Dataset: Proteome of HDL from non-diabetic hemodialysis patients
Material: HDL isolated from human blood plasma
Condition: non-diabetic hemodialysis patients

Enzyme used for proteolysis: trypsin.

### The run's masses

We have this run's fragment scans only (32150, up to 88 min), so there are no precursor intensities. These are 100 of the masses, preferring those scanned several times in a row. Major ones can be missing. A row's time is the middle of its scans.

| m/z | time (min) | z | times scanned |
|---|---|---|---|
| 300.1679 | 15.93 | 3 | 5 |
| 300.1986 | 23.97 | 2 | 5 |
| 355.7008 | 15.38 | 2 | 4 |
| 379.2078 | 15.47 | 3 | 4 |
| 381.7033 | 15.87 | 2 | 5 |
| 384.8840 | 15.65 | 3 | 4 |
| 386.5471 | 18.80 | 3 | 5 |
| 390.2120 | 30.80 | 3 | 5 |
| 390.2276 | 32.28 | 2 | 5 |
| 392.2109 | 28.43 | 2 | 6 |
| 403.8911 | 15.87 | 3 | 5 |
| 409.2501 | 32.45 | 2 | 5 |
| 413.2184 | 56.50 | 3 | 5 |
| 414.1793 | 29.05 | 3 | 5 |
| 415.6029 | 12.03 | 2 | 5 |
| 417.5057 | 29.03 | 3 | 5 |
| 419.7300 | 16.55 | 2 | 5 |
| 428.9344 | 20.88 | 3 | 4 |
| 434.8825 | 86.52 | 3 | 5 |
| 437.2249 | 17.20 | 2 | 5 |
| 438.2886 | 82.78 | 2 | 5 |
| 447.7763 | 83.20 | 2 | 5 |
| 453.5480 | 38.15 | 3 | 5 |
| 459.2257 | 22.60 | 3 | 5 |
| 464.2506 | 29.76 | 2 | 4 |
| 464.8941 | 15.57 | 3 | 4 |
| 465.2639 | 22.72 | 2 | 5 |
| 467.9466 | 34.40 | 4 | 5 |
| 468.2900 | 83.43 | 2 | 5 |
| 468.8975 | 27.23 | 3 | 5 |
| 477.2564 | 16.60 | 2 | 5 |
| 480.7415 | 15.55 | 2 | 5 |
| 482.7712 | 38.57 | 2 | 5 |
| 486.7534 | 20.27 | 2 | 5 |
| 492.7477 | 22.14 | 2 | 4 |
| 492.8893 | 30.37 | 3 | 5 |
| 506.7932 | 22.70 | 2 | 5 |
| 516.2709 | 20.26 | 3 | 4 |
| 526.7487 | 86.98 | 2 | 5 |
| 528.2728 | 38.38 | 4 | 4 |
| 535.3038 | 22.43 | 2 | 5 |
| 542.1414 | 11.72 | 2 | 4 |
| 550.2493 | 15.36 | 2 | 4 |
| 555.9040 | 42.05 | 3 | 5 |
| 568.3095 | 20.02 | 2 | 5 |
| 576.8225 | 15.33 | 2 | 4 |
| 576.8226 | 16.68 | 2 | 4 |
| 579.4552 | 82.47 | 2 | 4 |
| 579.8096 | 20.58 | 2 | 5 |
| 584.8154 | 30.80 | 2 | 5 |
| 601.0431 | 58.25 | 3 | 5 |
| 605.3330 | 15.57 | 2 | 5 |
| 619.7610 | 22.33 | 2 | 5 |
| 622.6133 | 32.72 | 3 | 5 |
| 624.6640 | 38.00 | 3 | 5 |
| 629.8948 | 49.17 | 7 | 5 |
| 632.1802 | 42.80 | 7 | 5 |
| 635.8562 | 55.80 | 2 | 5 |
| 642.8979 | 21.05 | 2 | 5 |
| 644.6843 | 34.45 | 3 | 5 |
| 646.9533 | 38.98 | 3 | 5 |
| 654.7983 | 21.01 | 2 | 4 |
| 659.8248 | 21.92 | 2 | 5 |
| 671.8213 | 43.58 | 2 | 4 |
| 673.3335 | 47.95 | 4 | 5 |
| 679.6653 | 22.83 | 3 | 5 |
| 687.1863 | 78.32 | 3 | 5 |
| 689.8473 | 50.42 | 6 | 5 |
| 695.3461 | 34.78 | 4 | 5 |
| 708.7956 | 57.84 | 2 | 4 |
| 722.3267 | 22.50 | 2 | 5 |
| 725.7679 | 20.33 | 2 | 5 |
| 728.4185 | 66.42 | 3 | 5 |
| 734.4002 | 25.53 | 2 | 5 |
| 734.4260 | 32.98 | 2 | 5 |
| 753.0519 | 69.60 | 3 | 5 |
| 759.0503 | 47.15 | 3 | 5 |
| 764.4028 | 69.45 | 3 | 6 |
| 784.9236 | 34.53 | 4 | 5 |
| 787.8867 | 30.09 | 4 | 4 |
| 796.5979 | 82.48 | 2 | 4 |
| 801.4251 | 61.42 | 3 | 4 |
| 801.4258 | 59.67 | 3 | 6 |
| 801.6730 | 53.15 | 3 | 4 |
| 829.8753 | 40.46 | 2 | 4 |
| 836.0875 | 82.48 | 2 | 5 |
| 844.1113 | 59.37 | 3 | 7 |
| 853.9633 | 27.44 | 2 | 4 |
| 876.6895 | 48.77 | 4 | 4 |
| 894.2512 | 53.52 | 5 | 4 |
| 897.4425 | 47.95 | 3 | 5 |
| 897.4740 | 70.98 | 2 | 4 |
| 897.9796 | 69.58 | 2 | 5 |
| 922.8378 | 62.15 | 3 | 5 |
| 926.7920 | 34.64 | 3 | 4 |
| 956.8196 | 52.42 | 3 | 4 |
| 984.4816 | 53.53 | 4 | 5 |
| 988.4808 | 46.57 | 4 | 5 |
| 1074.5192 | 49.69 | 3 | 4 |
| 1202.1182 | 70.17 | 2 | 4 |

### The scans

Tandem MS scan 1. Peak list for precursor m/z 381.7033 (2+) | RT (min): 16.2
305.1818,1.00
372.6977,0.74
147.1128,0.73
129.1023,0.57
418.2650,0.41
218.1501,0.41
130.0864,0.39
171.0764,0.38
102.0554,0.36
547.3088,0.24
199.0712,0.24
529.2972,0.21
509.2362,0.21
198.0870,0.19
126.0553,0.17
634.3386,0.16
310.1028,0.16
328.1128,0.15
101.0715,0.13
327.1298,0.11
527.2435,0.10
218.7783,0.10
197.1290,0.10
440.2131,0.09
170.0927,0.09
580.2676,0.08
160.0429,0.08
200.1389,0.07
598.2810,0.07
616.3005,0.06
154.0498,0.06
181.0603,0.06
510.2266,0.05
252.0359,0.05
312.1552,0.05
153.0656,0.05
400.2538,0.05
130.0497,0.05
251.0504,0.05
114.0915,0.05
Call: QSELSAK
Conf.: very high
Next best: n/a
Peak assignments:
305.1818,1.00 [y3]
372.6977,0.74 [p-H2O++]
147.1128,0.73 [y1]
129.1023,0.57 [y1-H2O]
418.2650,0.41 [y4]
218.1501,0.41 [y2]
130.0864,0.39 [y1-NH3]
171.0764,0.38 [?]
102.0554,0.36 [immonium E]
547.3088,0.24 [y5]
199.0712,0.24 [b2-NH3]
529.2972,0.21 [y5-H2O]
509.2362,0.21 [?]
198.0870,0.19 [b2-H2O]
126.0553,0.17 [?]
634.3386,0.16 [y6]
310.1028,0.16 [?]
328.1128,0.15 [b3-NH3]
101.0715,0.13 [a1]
327.1298,0.11 [b3-H2O]
527.2435,0.10 [b5-H2O]
218.7783,0.10 [?]
197.1290,0.10 [?]
440.2131,0.09 [b4-H2O]
170.0927,0.09 [?]
580.2676,0.08 [?]
160.0429,0.08 [?]
200.1389,0.07 [y2-H2O]
598.2810,0.07 [b6-H2O]
616.3005,0.06 [?]
154.0498,0.06 [?]
181.0603,0.06 [?]
510.2266,0.05 [?]
252.0359,0.05 [?]
312.1552,0.05 [?]
153.0656,0.05 [?]
400.2538,0.05 [y4-H2O]
130.0497,0.05 [?]
251.0504,0.05 [?]
114.0915,0.05 [?]

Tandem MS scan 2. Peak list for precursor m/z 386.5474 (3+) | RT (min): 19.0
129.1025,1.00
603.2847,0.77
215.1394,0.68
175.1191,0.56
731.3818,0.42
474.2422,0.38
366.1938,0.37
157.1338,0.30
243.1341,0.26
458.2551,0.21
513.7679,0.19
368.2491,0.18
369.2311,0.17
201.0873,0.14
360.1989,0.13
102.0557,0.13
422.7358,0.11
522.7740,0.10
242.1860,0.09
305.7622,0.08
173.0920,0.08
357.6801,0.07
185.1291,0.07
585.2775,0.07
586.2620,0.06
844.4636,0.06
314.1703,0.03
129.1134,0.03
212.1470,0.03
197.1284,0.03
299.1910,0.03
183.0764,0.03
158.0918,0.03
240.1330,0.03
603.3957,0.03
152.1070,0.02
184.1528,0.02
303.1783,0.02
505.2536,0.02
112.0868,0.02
Call: LEALKENGGAR
Conf.: very high
Next best: n/a
Peak assignments:
129.1025,1.00 [?]
603.2847,0.77 [y6]
215.1394,0.68 [a2]
175.1191,0.56 [y1]
731.3818,0.42 [y7]
474.2422,0.38 [y5]
366.1938,0.37 [y7++]
157.1338,0.30 [internal AL-CO]
243.1341,0.26 [b2]
458.2551,0.21 [y9++]
513.7679,0.19 [y10-H2O++]
368.2491,0.18 [?]
369.2311,0.17 [?]
201.0873,0.14 [internal EA]
360.1989,0.13 [y4]
102.0557,0.13 [immonium E]
422.7358,0.11 [y8++]
522.7740,0.10 [y10++]
242.1860,0.09 [internal LK]
305.7622,0.08 [?]
173.0920,0.08 [internal EA-CO]
357.6801,0.07 [y7-NH3++]
185.1291,0.07 [internal AL]
585.2775,0.07 [y6-H2O]
586.2620,0.06 [y6-NH3]
844.4636,0.06 [y8]
314.1703,0.03 [b3]
129.1134,0.03 [immonium R]
212.1470,0.03 [?]
197.1284,0.03 [?]
299.1910,0.03 [?]
183.0764,0.03 [internal EA-H2O]
158.0918,0.03 [y1-NH3]
240.1330,0.03 [?]
603.3957,0.03 [?]
152.1070,0.02 [?]
184.1528,0.02 [?]
303.1783,0.02 [y3]
505.2536,0.02 [?]
112.0868,0.02 [immonium R-NH3]

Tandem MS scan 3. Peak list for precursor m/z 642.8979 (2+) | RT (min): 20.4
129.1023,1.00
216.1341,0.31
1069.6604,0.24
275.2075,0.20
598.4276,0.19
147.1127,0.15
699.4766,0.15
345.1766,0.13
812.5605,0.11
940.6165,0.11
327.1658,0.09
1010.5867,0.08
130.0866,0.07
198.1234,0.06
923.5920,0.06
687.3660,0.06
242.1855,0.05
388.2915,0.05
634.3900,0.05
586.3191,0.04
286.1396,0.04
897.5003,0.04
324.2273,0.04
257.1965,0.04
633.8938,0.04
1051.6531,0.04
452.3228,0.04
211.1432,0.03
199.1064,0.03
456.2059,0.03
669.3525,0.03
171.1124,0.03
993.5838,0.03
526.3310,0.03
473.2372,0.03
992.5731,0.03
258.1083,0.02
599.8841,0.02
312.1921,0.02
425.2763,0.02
Call: SKEQLTPLIKK
Conf.: very high
Next best: n/a
Peak assignments:
129.1023,1.00 [y1-H2O]
216.1341,0.31 [b2]
1069.6604,0.24 [y9]
275.2075,0.20 [y2]
598.4276,0.19 [y5]
147.1127,0.15 [y1]
699.4766,0.15 [y6]
345.1766,0.13 [b3]
812.5605,0.11 [y7]
940.6165,0.11 [y8]
327.1658,0.09 [b3-H2O]
1010.5867,0.08 [b9]
130.0866,0.07 [y1-NH3]
198.1234,0.06 [b2-H2O]
923.5920,0.06 [y8-NH3]
687.3660,0.06 [b6]
242.1855,0.05 [internal IK]
388.2915,0.05 [y3]
634.3900,0.05 [p-NH3++]
586.3191,0.04 [b5]
286.1396,0.04 [?]
897.5003,0.04 [b8]
324.2273,0.04 [internal PLI]
257.1965,0.04 [y2-H2O]
633.8938,0.04 [p-H2O++]
1051.6531,0.04 [y9-H2O]
452.3228,0.04 [internal PLIK]
211.1432,0.03 [internal PL]
199.1064,0.03 [b2-NH3]
456.2059,0.03 [b4-NH3]
669.3525,0.03 [b6-H2O]
171.1124,0.03 [?]
993.5838,0.03 [b9-H2O isotope]
526.3310,0.03 [y9-H2O++]
473.2372,0.03 [b4]
992.5731,0.03 [b9-H2O]
258.1083,0.02 [internal EQ]
599.8841,0.02 [?]
312.1921,0.02 [internal LTP]
425.2763,0.02 [internal LTPL]

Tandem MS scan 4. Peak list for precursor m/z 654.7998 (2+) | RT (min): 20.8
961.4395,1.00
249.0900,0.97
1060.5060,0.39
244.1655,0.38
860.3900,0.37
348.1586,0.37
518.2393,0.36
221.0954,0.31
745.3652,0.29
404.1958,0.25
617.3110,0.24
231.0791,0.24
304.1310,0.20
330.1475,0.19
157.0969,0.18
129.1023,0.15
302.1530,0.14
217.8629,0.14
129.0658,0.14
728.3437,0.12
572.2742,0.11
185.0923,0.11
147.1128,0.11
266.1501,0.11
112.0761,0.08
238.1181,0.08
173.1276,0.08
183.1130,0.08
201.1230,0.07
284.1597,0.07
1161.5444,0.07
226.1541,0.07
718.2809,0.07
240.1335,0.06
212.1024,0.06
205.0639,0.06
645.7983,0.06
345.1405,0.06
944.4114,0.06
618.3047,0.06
Call: M(ox)TVTDQVNC(cam)PK
Conf.: very high
Next best: n/a
Peak assignments:
961.4395,1.00 [y8]
249.0900,0.97 [b2]
1060.5060,0.39 [y9]
244.1655,0.38 [y2]
860.3900,0.37 [y7]
348.1586,0.37 [b3]
518.2393,0.36 [y4]
221.0954,0.31 [a2]
745.3652,0.29 [y6]
404.1958,0.25 [y3]
617.3110,0.24 [y5]
231.0791,0.24 [b2-H2O]
304.1310,0.20 [?]
330.1475,0.19 [b3-H2O]
157.0969,0.18 [?]
129.1023,0.15 [y1-H2O]
302.1530,0.14 [?]
217.8629,0.14 [?]
129.0658,0.14 [?]
728.3437,0.12 [y6-NH3]
572.2742,0.11 [y10-H2O++]
185.0923,0.11 [b2-CH4SO]
147.1128,0.11 [y1]
266.1501,0.11 [?]
112.0761,0.08 [?]
238.1181,0.08 [?]
173.1276,0.08 [internal TV-CO]
183.1130,0.08 [internal TV-H2O]
201.1230,0.07 [internal TV]
284.1597,0.07 [b3-CH4SO]
1161.5444,0.07 [?]
226.1541,0.07 [y2-H2O]
718.2809,0.07 [?]
240.1335,0.06 [?]
212.1024,0.06 [?]
205.0639,0.06 [?]
645.7983,0.06 [p-H2O++]
345.1405,0.06 [internal TDQ]
944.4114,0.06 [y8-NH3]
618.3047,0.06 [?]

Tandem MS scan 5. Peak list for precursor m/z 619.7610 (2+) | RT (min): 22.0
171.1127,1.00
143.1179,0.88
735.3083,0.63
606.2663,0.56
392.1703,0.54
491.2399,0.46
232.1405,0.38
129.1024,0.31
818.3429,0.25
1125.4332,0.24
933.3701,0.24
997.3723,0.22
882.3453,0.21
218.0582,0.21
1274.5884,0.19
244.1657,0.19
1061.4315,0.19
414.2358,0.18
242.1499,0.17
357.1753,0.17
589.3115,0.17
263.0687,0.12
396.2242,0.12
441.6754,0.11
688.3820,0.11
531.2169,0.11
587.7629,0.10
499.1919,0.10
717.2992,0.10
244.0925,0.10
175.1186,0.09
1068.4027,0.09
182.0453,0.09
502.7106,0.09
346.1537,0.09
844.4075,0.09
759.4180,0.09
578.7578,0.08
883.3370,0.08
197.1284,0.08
Call: LGADM(ox)EDVC(cam)GR
Conf.: very high
Next best: n/a
Peak assignments:
171.1127,1.00 [b2]
143.1179,0.88 [a2]
735.3083,0.63 [y6]
606.2663,0.56 [y5]
392.1703,0.54 [y3]
491.2399,0.46 [y4]
232.1405,0.38 [y2]
129.1024,0.31 [?]
818.3429,0.25 [y7-CH4SO]
1125.4332,0.24 [y10]
933.3701,0.24 [y8-CH4SO]
997.3723,0.22 [y8]
882.3453,0.21 [y7]
218.0582,0.21 [internal C(cam)G]
1274.5884,0.19 [?]
244.1657,0.19 [?]
1061.4315,0.19 [y10-CH4SO]
414.2358,0.18 [?]
242.1499,0.17 [b3]
357.1753,0.17 [b4]
589.3115,0.17 [?]
263.0687,0.12 [internal DM(ox)]
396.2242,0.12 [?]
441.6754,0.11 [y7++]
688.3820,0.11 [?]
531.2169,0.11 [?]
587.7629,0.10 [p-CH4SO++]
499.1919,0.10 [y8++]
717.2992,0.10 [y6-H2O]
244.0925,0.10 [internal GAD]
175.1186,0.09 [y1]
1068.4027,0.09 [y9]
182.0453,0.09 [?]
502.7106,0.09 [?]
346.1537,0.09 [?]
844.4075,0.09 [?]
759.4180,0.09 [?]
578.7578,0.08 [?]
883.3370,0.08 [?]
197.1284,0.08 [?]
Likely co-fragmented peptide: AVGDKLPEC(cam)EAVC(cam)GKPK (3+), giving y2 244.1657, y5 589.3115, y6 688.3820, y7 759.4180, y11 1274.5884

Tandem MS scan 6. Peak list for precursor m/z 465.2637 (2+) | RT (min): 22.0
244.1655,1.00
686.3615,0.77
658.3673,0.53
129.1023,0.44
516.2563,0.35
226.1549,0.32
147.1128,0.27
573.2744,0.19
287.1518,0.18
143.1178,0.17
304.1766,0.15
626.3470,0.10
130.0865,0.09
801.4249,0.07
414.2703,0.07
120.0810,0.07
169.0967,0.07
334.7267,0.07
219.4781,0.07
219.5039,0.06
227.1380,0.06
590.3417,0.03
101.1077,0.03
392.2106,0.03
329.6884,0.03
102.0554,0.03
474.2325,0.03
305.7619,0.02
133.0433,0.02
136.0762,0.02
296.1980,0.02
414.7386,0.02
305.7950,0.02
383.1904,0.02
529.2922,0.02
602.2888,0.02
Call: FRPDGLPK
Conf.: very high
Next best: n/a
Peak assignments:
244.1655,1.00 [y2]
686.3615,0.77 [b6]
658.3673,0.53 [a6]
129.1023,0.44 [y1-H2O]
516.2563,0.35 [b4]
226.1549,0.32 [y2-H2O]
147.1128,0.27 [y1]
573.2744,0.19 [b5]
287.1518,0.18 [b2-NH3]
143.1178,0.17 [?]
304.1766,0.15 [b2]
626.3470,0.10 [y6]
130.0865,0.09 [y1-NH3]
801.4249,0.07 [?]
414.2703,0.07 [y4]
120.0810,0.07 [immonium F]
169.0967,0.07 [?]
334.7267,0.07 [?]
219.4781,0.07 [?]
219.5039,0.06 [?]
227.1380,0.06 [y2-NH3]
590.3417,0.03 [?]
101.1077,0.03 [immonium K]
392.2106,0.03 [b7++]
329.6884,0.03 [?]
102.0554,0.03 [?]
474.2325,0.03 [?]
305.7619,0.02 [?]
133.0433,0.02 [?]
136.0762,0.02 [?]
296.1980,0.02 [?]
414.7386,0.02 [?]
305.7950,0.02 [?]
383.1904,0.02 [internal PDGL]
529.2922,0.02 [y5]
602.2888,0.02 [?]

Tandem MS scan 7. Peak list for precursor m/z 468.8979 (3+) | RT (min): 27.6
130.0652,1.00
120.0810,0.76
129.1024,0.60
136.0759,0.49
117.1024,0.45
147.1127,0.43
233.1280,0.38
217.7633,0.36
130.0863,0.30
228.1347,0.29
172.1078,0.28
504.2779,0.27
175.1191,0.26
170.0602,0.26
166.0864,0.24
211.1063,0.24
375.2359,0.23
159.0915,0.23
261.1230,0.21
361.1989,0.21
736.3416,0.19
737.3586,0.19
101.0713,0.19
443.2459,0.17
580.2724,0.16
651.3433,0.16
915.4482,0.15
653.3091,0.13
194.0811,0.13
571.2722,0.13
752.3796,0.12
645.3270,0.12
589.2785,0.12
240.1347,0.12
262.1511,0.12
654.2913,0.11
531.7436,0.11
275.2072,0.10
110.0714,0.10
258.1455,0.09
Call: VM(ox)DKYTFELSR
Conf.: very high
Next best: n/a
Peak assignments:
130.0652,1.00 [?]
120.0810,0.76 [immonium F]
129.1024,0.60 [?]
136.0759,0.49 [immonium Y]
117.1024,0.45 [?]
147.1127,0.43 [?]
233.1280,0.38 [?]
217.7633,0.36 [?]
130.0863,0.30 [?]
228.1347,0.29 [?]
172.1078,0.28 [?]
504.2779,0.27 [y4]
175.1191,0.26 [y1]
170.0602,0.26 [?]
166.0864,0.24 [?]
211.1063,0.24 [?]
375.2359,0.23 [y3]
159.0915,0.23 [?]
261.1230,0.21 [?]
361.1989,0.21 [?]
736.3416,0.19 [b6-H2O]
737.3586,0.19 [?]
101.0713,0.19 [?]
443.2459,0.17 [?]
580.2724,0.16 [?]
651.3433,0.16 [y5]
915.4482,0.15 [y7]
653.3091,0.13 [b5]
194.0811,0.13 [?]
571.2722,0.13 [y9-NH3++]
752.3796,0.12 [y6]
645.3270,0.12 [?]
589.2785,0.12 [?]
240.1347,0.12 [?]
262.1511,0.12 [y2]
654.2913,0.11 [?]
531.7436,0.11 [?]
275.2072,0.10 [?]
110.0714,0.10 [?]
258.1455,0.09 [?]

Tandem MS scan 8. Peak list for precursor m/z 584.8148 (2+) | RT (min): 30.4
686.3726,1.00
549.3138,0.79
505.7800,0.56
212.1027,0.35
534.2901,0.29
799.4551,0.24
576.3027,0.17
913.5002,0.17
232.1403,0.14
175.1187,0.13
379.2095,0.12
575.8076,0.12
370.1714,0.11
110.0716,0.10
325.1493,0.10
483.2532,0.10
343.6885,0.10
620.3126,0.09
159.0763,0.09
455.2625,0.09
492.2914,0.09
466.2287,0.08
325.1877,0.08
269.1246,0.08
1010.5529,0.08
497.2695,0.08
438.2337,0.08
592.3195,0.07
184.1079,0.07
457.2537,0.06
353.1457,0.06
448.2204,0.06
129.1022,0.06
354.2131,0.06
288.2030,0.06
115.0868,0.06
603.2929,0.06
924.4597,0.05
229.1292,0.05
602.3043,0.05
Call: TGPNLHGLFGR
Conf.: very high
Next best: n/a
Peak assignments:
686.3726,1.00 [y6]
549.3138,0.79 [y5]
505.7800,0.56 [y9++]
212.1027,0.35 [internal PN]
534.2901,0.29 [y10++]
799.4551,0.24 [y7]
576.3027,0.17 [p-NH3++]
913.5002,0.17 [y8]
232.1403,0.14 [y2]
175.1187,0.13 [y1]
379.2095,0.12 [y3]
575.8076,0.12 [p-H2O++]
370.1714,0.11 [b4]
110.0716,0.10 [immonium H]
325.1493,0.10 [?]
483.2532,0.10 [b5]
343.6885,0.10 [y6++]
620.3126,0.09 [b6]
159.0763,0.09 [b2]
455.2625,0.09 [a5]
492.2914,0.09 [y4]
466.2287,0.08 [b5-NH3]
325.1877,0.08 [internal PNL]
269.1246,0.08 [internal GPN]
1010.5529,0.08 [y9]
497.2695,0.08 [y9-NH3++]
438.2337,0.08 [?]
592.3195,0.07 [a6]
184.1079,0.07 [internal PN-CO]
457.2537,0.06 [y8++]
353.1457,0.06 [b4-NH3]
448.2204,0.06 [?]
129.1022,0.06 [?]
354.2131,0.06 [?]
288.2030,0.06 [?]
115.0868,0.06 [?]
603.2929,0.06 [b6-NH3]
924.4597,0.05 [?]
229.1292,0.05 [?]
602.3043,0.05 [b6-H2O]

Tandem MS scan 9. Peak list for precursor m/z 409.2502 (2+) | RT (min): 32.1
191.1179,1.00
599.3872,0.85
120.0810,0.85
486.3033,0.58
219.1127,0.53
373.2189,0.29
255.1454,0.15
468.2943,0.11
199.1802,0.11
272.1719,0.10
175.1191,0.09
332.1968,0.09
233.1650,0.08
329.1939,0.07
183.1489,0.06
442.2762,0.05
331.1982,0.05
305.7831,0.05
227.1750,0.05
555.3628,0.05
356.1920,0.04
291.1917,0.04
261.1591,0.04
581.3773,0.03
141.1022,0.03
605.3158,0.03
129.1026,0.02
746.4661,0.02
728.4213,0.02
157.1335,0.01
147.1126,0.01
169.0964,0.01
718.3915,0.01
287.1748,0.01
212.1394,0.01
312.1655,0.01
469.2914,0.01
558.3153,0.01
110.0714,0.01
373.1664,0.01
Call: AFLLTPR
Conf.: very high
Next best: n/a
Peak assignments:
191.1179,1.00 [a2]
599.3872,0.85 [y5]
120.0810,0.85 [immonium F]
486.3033,0.58 [y4]
219.1127,0.53 [b2]
373.2189,0.29 [y3]
255.1454,0.15 [y2-NH3]
468.2943,0.11 [y4-H2O]
199.1802,0.11 [internal LL-CO]
272.1719,0.10 [y2]
175.1191,0.09 [y1]
332.1968,0.09 [b3]
233.1650,0.08 [internal FL-CO]
329.1939,0.07 [?]
183.1489,0.06 [?]
442.2762,0.05 [?]
331.1982,0.05 [?]
305.7831,0.05 [?]
227.1750,0.05 [internal LL]
555.3628,0.05 [?]
356.1920,0.04 [y3-NH3]
291.1917,0.04 [y5-H2O++]
261.1591,0.04 [internal FL]
581.3773,0.03 [y5-H2O]
141.1022,0.03 [?]
605.3158,0.03 [?]
129.1026,0.02 [?]
746.4661,0.02 [?]
728.4213,0.02 [?]
157.1335,0.01 [?]
147.1126,0.01 [?]
169.0964,0.01 [?]
718.3915,0.01 [?]
287.1748,0.01 [?]
212.1394,0.01 [?]
312.1655,0.01 [?]
469.2914,0.01 [?]
558.3153,0.01 [?]
110.0714,0.01 [?]
373.1664,0.01 [?]

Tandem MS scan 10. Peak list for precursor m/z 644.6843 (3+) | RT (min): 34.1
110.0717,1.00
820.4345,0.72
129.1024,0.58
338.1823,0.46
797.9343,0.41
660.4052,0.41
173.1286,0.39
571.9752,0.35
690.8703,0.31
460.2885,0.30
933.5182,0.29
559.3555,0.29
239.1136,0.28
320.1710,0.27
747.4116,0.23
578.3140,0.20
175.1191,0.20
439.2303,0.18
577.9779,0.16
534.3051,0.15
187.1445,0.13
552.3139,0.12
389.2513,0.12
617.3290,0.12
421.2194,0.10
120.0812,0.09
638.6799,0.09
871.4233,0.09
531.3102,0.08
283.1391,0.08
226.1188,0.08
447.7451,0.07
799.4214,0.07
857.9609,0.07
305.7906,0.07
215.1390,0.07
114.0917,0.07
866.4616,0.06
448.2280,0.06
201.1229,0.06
Call: SLHTLFGDKLC(cam)TVATLR
Conf.: very high
Next best: n/a
Peak assignments:
110.0717,1.00 [immonium H]
820.4345,0.72 [y7]
129.1024,0.58 [?]
338.1823,0.46 [b3]
797.9343,0.41 [y14++]
660.4052,0.41 [y6]
173.1286,0.39 [a2]
571.9752,0.35 [?]
690.8703,0.31 [y12++]
460.2885,0.30 [y4]
933.5182,0.29 [y8]
559.3555,0.29 [y5]
239.1136,0.28 [internal HT]
320.1710,0.27 [b3-H2O]
747.4116,0.23 [y13++]
578.3140,0.20 [y15+++ isotope]
175.1191,0.20 [y1]
439.2303,0.18 [b4]
577.9779,0.16 [y15+++]
534.3051,0.15 [b5-H2O]
187.1445,0.13 [internal TL-CO]
552.3139,0.12 [b5]
389.2513,0.12 [y3]
617.3290,0.12 [y11++]
421.2194,0.10 [b4-H2O]
120.0812,0.09 [immonium F]
638.6799,0.09 [p-H2O+++]
871.4233,0.09 [b8]
531.3102,0.08 [y9++]
283.1391,0.08 [?]
226.1188,0.08 [?]
447.7451,0.07 [?]
799.4214,0.07 [?]
857.9609,0.07 [?]
305.7906,0.07 [?]
215.1390,0.07 [internal TL]
114.0917,0.07 [?]
866.4616,0.06 [y15++]
448.2280,0.06 [?]
201.1229,0.06 [b2]

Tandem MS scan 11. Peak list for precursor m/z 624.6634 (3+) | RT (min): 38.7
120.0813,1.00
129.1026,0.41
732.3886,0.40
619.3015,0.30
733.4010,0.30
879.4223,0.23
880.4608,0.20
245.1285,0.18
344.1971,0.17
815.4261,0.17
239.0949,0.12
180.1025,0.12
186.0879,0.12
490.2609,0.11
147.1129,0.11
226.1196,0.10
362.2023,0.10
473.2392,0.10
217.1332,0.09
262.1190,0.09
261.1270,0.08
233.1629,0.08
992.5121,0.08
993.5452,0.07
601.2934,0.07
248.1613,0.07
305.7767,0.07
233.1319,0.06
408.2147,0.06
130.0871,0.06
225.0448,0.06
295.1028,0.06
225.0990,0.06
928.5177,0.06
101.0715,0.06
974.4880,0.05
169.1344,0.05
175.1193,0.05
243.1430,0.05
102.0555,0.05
Call: FNKPFVFLM(ox)IEQNTK
Conf.: very high
Next best: n/a
Peak assignments:
120.0813,1.00 [immonium F]
129.1026,0.41 [y1-H2O]
732.3886,0.40 [y6]
619.3015,0.30 [y5]
733.4010,0.30 [b6]
879.4223,0.23 [y7]
880.4608,0.20 [b7]
245.1285,0.18 [internal PF]
344.1971,0.17 [y3-H2O]
815.4261,0.17 [y7-CH4SO]
239.0949,0.12 [?]
180.1025,0.12 [?]
186.0879,0.12 [?]
490.2609,0.11 [y4]
147.1129,0.11 [y1]
226.1196,0.10 [?]
362.2023,0.10 [y3]
473.2392,0.10 [y4-NH3]
217.1332,0.09 [internal PF-CO]
262.1190,0.09 [b2]
261.1270,0.08 [internal LM(ox)]
233.1629,0.08 [?]
992.5121,0.08 [y8]
993.5452,0.07 [b8]
601.2934,0.07 [y5-H2O]
248.1613,0.07 [y2]
305.7767,0.07 [?]
233.1319,0.06 [internal LM(ox)-CO]
408.2147,0.06 [?]
130.0871,0.06 [y1-NH3]
225.0448,0.06 [?]
295.1028,0.06 [?]
225.0990,0.06 [?]
928.5177,0.06 [?]
101.0715,0.06 [immonium Q]
974.4880,0.05 [y8-H2O]
169.1344,0.05 [?]
175.1193,0.05 [?]
243.1430,0.05 [internal NK]
102.0555,0.05 [immonium E]

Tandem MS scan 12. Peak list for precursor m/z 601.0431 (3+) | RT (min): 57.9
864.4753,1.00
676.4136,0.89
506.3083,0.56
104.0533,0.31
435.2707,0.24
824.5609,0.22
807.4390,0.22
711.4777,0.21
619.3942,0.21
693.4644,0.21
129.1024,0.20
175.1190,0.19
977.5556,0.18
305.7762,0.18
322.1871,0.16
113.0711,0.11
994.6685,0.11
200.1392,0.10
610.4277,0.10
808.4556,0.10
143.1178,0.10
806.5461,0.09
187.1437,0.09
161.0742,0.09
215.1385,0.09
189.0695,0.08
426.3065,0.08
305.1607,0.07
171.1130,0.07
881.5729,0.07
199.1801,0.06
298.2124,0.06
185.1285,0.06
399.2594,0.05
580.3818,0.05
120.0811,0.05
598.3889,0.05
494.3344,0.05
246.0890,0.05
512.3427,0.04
Call: AKLIALTLLGMGLALFR
Conf.: very high
Next best: n/a
Peak assignments:
864.4753,1.00 [y8]
676.4136,0.89 [y6]
506.3083,0.56 [y4]
104.0533,0.31 [immonium M]
435.2707,0.24 [y3]
824.5609,0.22 [b8]
807.4390,0.22 [?]
711.4777,0.21 [b7]
619.3942,0.21 [y5]
693.4644,0.21 [b7-H2O]
129.1024,0.20 [?]
175.1190,0.19 [y1]
977.5556,0.18 [y9]
305.7762,0.18 [?]
322.1871,0.16 [y2]
113.0711,0.11 [?]
994.6685,0.11 [b10]
200.1392,0.10 [b2]
610.4277,0.10 [b6]
808.4556,0.10 [?]
143.1178,0.10 [internal LG-CO]
806.5461,0.09 [b8-H2O]
187.1437,0.09 [internal LT-CO]
161.0742,0.09 [internal GM-CO]
215.1385,0.09 [internal LT]
189.0695,0.08 [internal GM]
426.3065,0.08 [b4]
305.1607,0.07 [y2-NH3]
171.1130,0.07 [internal LG]
881.5729,0.07 [?]
199.1801,0.06 [?]
298.2124,0.06 [internal LIA]
185.1285,0.06 [internal IA]
399.2594,0.05 [internal IALT]
580.3818,0.05 [?]
120.0811,0.05 [immonium F]
598.3889,0.05 [?]
494.3344,0.05 [?]
246.0890,0.05 [internal GMG]
512.3427,0.04 [?]

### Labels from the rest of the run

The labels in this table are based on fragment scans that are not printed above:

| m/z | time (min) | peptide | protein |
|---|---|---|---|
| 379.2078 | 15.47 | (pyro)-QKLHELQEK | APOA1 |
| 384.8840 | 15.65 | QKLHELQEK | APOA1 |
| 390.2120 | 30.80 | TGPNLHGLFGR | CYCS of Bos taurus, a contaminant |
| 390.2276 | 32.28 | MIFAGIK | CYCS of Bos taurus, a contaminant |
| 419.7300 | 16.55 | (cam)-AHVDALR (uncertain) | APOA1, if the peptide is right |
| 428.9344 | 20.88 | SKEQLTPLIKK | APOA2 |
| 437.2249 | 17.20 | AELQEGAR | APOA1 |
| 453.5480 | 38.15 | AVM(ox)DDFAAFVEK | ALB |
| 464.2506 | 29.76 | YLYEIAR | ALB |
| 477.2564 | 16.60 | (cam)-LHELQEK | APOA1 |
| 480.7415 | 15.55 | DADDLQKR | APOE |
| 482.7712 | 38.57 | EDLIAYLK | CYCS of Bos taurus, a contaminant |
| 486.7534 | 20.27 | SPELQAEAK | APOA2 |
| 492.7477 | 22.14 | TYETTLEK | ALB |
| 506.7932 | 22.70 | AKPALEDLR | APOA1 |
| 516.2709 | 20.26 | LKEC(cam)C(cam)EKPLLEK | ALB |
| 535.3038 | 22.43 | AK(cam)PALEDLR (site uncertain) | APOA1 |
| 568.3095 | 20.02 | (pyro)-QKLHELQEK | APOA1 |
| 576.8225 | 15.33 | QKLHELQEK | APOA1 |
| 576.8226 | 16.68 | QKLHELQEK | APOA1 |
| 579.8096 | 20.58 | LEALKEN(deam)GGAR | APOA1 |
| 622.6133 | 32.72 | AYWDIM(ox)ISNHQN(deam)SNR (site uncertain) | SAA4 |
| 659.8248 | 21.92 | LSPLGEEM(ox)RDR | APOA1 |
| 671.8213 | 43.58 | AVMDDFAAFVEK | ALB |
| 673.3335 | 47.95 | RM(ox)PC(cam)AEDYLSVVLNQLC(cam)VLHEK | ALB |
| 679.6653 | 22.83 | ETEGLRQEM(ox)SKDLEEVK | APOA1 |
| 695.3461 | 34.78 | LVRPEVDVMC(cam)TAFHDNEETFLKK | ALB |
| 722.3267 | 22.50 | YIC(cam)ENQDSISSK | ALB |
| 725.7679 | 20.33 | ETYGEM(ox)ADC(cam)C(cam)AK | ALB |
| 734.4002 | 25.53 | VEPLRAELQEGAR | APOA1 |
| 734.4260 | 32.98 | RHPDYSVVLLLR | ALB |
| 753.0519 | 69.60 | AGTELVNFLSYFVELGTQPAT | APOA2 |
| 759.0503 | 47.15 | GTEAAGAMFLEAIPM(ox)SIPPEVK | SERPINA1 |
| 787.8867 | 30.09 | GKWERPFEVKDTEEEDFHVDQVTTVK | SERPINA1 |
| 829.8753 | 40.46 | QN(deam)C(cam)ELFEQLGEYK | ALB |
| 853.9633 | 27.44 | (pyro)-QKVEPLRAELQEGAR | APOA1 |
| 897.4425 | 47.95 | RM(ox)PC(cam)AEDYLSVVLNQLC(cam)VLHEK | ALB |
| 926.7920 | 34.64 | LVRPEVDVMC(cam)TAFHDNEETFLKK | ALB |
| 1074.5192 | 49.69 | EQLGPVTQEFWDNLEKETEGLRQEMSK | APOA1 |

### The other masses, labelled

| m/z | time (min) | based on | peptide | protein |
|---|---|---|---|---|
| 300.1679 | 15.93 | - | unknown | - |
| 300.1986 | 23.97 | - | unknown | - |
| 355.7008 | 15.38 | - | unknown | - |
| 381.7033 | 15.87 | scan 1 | QSELSAK | APOC1 |
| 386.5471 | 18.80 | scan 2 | LEALKENGGAR | APOA1 |
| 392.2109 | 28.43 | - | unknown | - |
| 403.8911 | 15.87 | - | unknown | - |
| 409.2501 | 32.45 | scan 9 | AFLLTPR | APOM |
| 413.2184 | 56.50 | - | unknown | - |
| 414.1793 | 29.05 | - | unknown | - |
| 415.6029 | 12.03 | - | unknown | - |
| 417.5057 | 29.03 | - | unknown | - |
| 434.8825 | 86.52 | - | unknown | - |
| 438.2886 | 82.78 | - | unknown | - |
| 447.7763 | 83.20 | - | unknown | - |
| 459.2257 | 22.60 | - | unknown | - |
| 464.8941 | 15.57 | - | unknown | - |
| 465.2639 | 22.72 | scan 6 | FRPDGLPK | SAA4 |
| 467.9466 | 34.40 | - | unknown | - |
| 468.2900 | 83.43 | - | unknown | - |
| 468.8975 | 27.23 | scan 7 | VM(ox)DKYTFELSR | GC |
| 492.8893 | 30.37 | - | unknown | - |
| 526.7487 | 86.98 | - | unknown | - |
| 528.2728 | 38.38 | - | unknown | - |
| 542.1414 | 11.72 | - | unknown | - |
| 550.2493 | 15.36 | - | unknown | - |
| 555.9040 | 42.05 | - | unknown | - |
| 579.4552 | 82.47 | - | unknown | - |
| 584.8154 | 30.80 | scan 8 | TGPNLHGLFGR | CYCS of Bos taurus, a contaminant |
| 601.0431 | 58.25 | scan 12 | AKLIALTLLGMGLALFR | PON1 |
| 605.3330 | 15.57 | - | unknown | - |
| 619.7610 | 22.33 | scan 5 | LGADM(ox)EDVC(cam)GR | APOE |
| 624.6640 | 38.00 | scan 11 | FNKPFVFLM(ox)IEQNTK | SERPINA1 |
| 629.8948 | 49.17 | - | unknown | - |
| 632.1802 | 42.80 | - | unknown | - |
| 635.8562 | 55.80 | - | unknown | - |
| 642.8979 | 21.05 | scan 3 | SKEQLTPLIKK | APOA2 |
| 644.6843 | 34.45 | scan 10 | SLHTLFGDKLC(cam)TVATLR | ALB |
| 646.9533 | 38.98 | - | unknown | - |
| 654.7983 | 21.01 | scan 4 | M(ox)TVTDQVNC(cam)PK | APOD |
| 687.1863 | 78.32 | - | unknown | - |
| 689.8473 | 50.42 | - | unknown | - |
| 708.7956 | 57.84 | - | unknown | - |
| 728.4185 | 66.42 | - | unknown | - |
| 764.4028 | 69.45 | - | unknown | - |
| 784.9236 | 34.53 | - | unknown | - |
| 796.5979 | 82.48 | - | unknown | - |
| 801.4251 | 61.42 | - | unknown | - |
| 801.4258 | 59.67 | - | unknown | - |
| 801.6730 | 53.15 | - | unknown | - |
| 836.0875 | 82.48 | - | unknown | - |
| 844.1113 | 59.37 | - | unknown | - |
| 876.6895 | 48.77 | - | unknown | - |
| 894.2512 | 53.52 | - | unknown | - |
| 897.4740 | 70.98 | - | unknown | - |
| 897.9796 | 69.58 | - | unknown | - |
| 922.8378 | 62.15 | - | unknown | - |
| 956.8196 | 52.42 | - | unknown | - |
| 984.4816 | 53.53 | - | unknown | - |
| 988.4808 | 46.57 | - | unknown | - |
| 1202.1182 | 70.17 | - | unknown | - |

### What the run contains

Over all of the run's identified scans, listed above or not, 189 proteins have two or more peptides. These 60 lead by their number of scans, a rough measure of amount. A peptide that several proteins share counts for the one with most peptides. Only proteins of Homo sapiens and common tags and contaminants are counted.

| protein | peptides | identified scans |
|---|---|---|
| Apolipoprotein A-I (APOA1, P02647) | 141 | 1864 |
| Albumin (ALB, P02768) | 136 | 1133 |
| Apolipoprotein B-100 (APOB, P04114) | 229 | 382 |
| Apolipoprotein A-II (APOA2, P02652) | 52 | 347 |
| Alpha-1-antitrypsin (SERPINA1, P01009) | 42 | 199 |
| Apolipoprotein C-I (APOC1, P02654) | 22 | 153 |
| Serum paraoxonase/arylesterase 1 (PON1, P27169) | 34 | 142 |
| Apolipoprotein E (APOE, P02649) | 38 | 140 |
| Complement C3 (C3, P01024) | 85 | 108 |
| Cytochrome c (CYCS, P62894, Bos taurus), a common contaminant | 25 | 99 |
| Filamin-A (FLNA, P21333) | 71 | 93 |
| Apolipoprotein D (APOD, P05090) | 21 | 93 |
| Apolipoprotein A-IV (APOA4, P06727) | 42 | 89 |
| Complement C4-B (C4B, P0C0L5) | 63 | 88 |
| Talin-1 (TLN1, Q9Y490) | 73 | 86 |
| Haptoglobin-related protein (HPR, P00739) | 31 | 85 |
| Serum amyloid A-4 protein (SAA4, P35542) | 16 | 79 |
| Myosin-9 (MYH9, P35579) | 56 | 69 |
| Apolipoprotein C-III (APOC3, P02656) | 15 | 66 |
| Actin, cytoplasmic 2 (ACTG1, P63261) (or a close relative) | 27 | 65 |
| Vitamin D-binding protein (GC, P02774) | 28 | 50 |
| Apolipoprotein(a) (LPA, P08519) | 30 | 44 |
| Keratin, type I cytoskeletal 10 (KRT10, P13645), a common contaminant | 31 | 43 |
| Apolipoprotein M (APOM, O95445) | 15 | 42 |
| Keratin, type II cytoskeletal 1 (KRT1, P04264), a common contaminant | 30 | 40 |
| Apolipoprotein C-II (APOC2, P02655) | 11 | 38 |
| Clusterin (CLU, P10909) | 21 | 32 |
| Trypsin (P00761, Sus scrofa), a common contaminant | 9 | 32 |
| Apolipoprotein L1 (APOL1, O14791) | 19 | 31 |
| Alpha-actinin-1 (ACTN1, P12814) | 27 | 30 |
| Alpha-2-HS-glycoprotein (AHSG, P02765) | 14 | 28 |
| Phospholipid transfer protein (PLTP, P55058) | 16 | 26 |
| Apolipoprotein F (APOF, Q13790) | 6 | 26 |
| Thrombospondin-1 (THBS1, P07996) | 22 | 24 |
| Keratin, type I cytoskeletal 9 (KRT9, P35527), a common contaminant | 18 | 22 |
| Prenylcysteine oxidase 1 (PCYOX1, Q9UHG3) | 17 | 22 |
| Phosphatidylcholine-sterol acyltransferase (LCAT, P04180) | 11 | 22 |
| Transthyretin (TTR, P02766) | 11 | 22 |
| Fibrinogen beta chain (FGB, P02675) | 20 | 21 |
| Fermitin family homolog 3 (FERMT3, Q86UX7) | 20 | 21 |
| Angiotensinogen (AGT, P01019) | 13 | 21 |
| Serotransferrin (TF, P02787) | 19 | 20 |
| Fibrinogen alpha chain (FGA, P02671) | 17 | 20 |
| Fibrinogen gamma chain (FGG, P02679) | 15 | 20 |
| Apolipoprotein C-IV (APOC4, P55056) | 10 | 20 |
| Integrin alpha-IIb (ITGA2B, P08514) | 18 | 19 |
| Platelet-activating factor acetylhydrolase (PLA2G7, Q13093) | 15 | 19 |
| Beta-2-glycoprotein 1 (APOH, P02749) | 12 | 19 |
| Serum amyloid A-1 protein (SAA1, P0DJI8) | 9 | 19 |
| Vinculin (VCL, P18206) | 16 | 18 |
| Tubulin alpha-4A chain (TUBA4A, P68366) | 12 | 18 |
| Integrin beta-3 (ITGB3, P05106) | 15 | 17 |
| Cholesteryl ester transfer protein (CETP, P11597) | 13 | 17 |
| Gelsolin (GSN, P06396) | 13 | 17 |
| Immunoglobulin gamma-1 heavy chain (P0DOX5) (or a close relative) | 11 | 17 |
| Vitronectin (VTN, P04004) | 11 | 17 |
| Tubulin beta-1 chain (TUBB1, Q9H4B7) | 15 | 15 |
| Beta-Ala-His dipeptidase (CNDP1, Q96KN2) | 14 | 15 |
| Keratin, type II cytoskeletal 2 epidermal (KRT2, P35908), a common contaminant | 13 | 15 |
| Protein AMBP (AMBP, P02760) | 11 | 15 |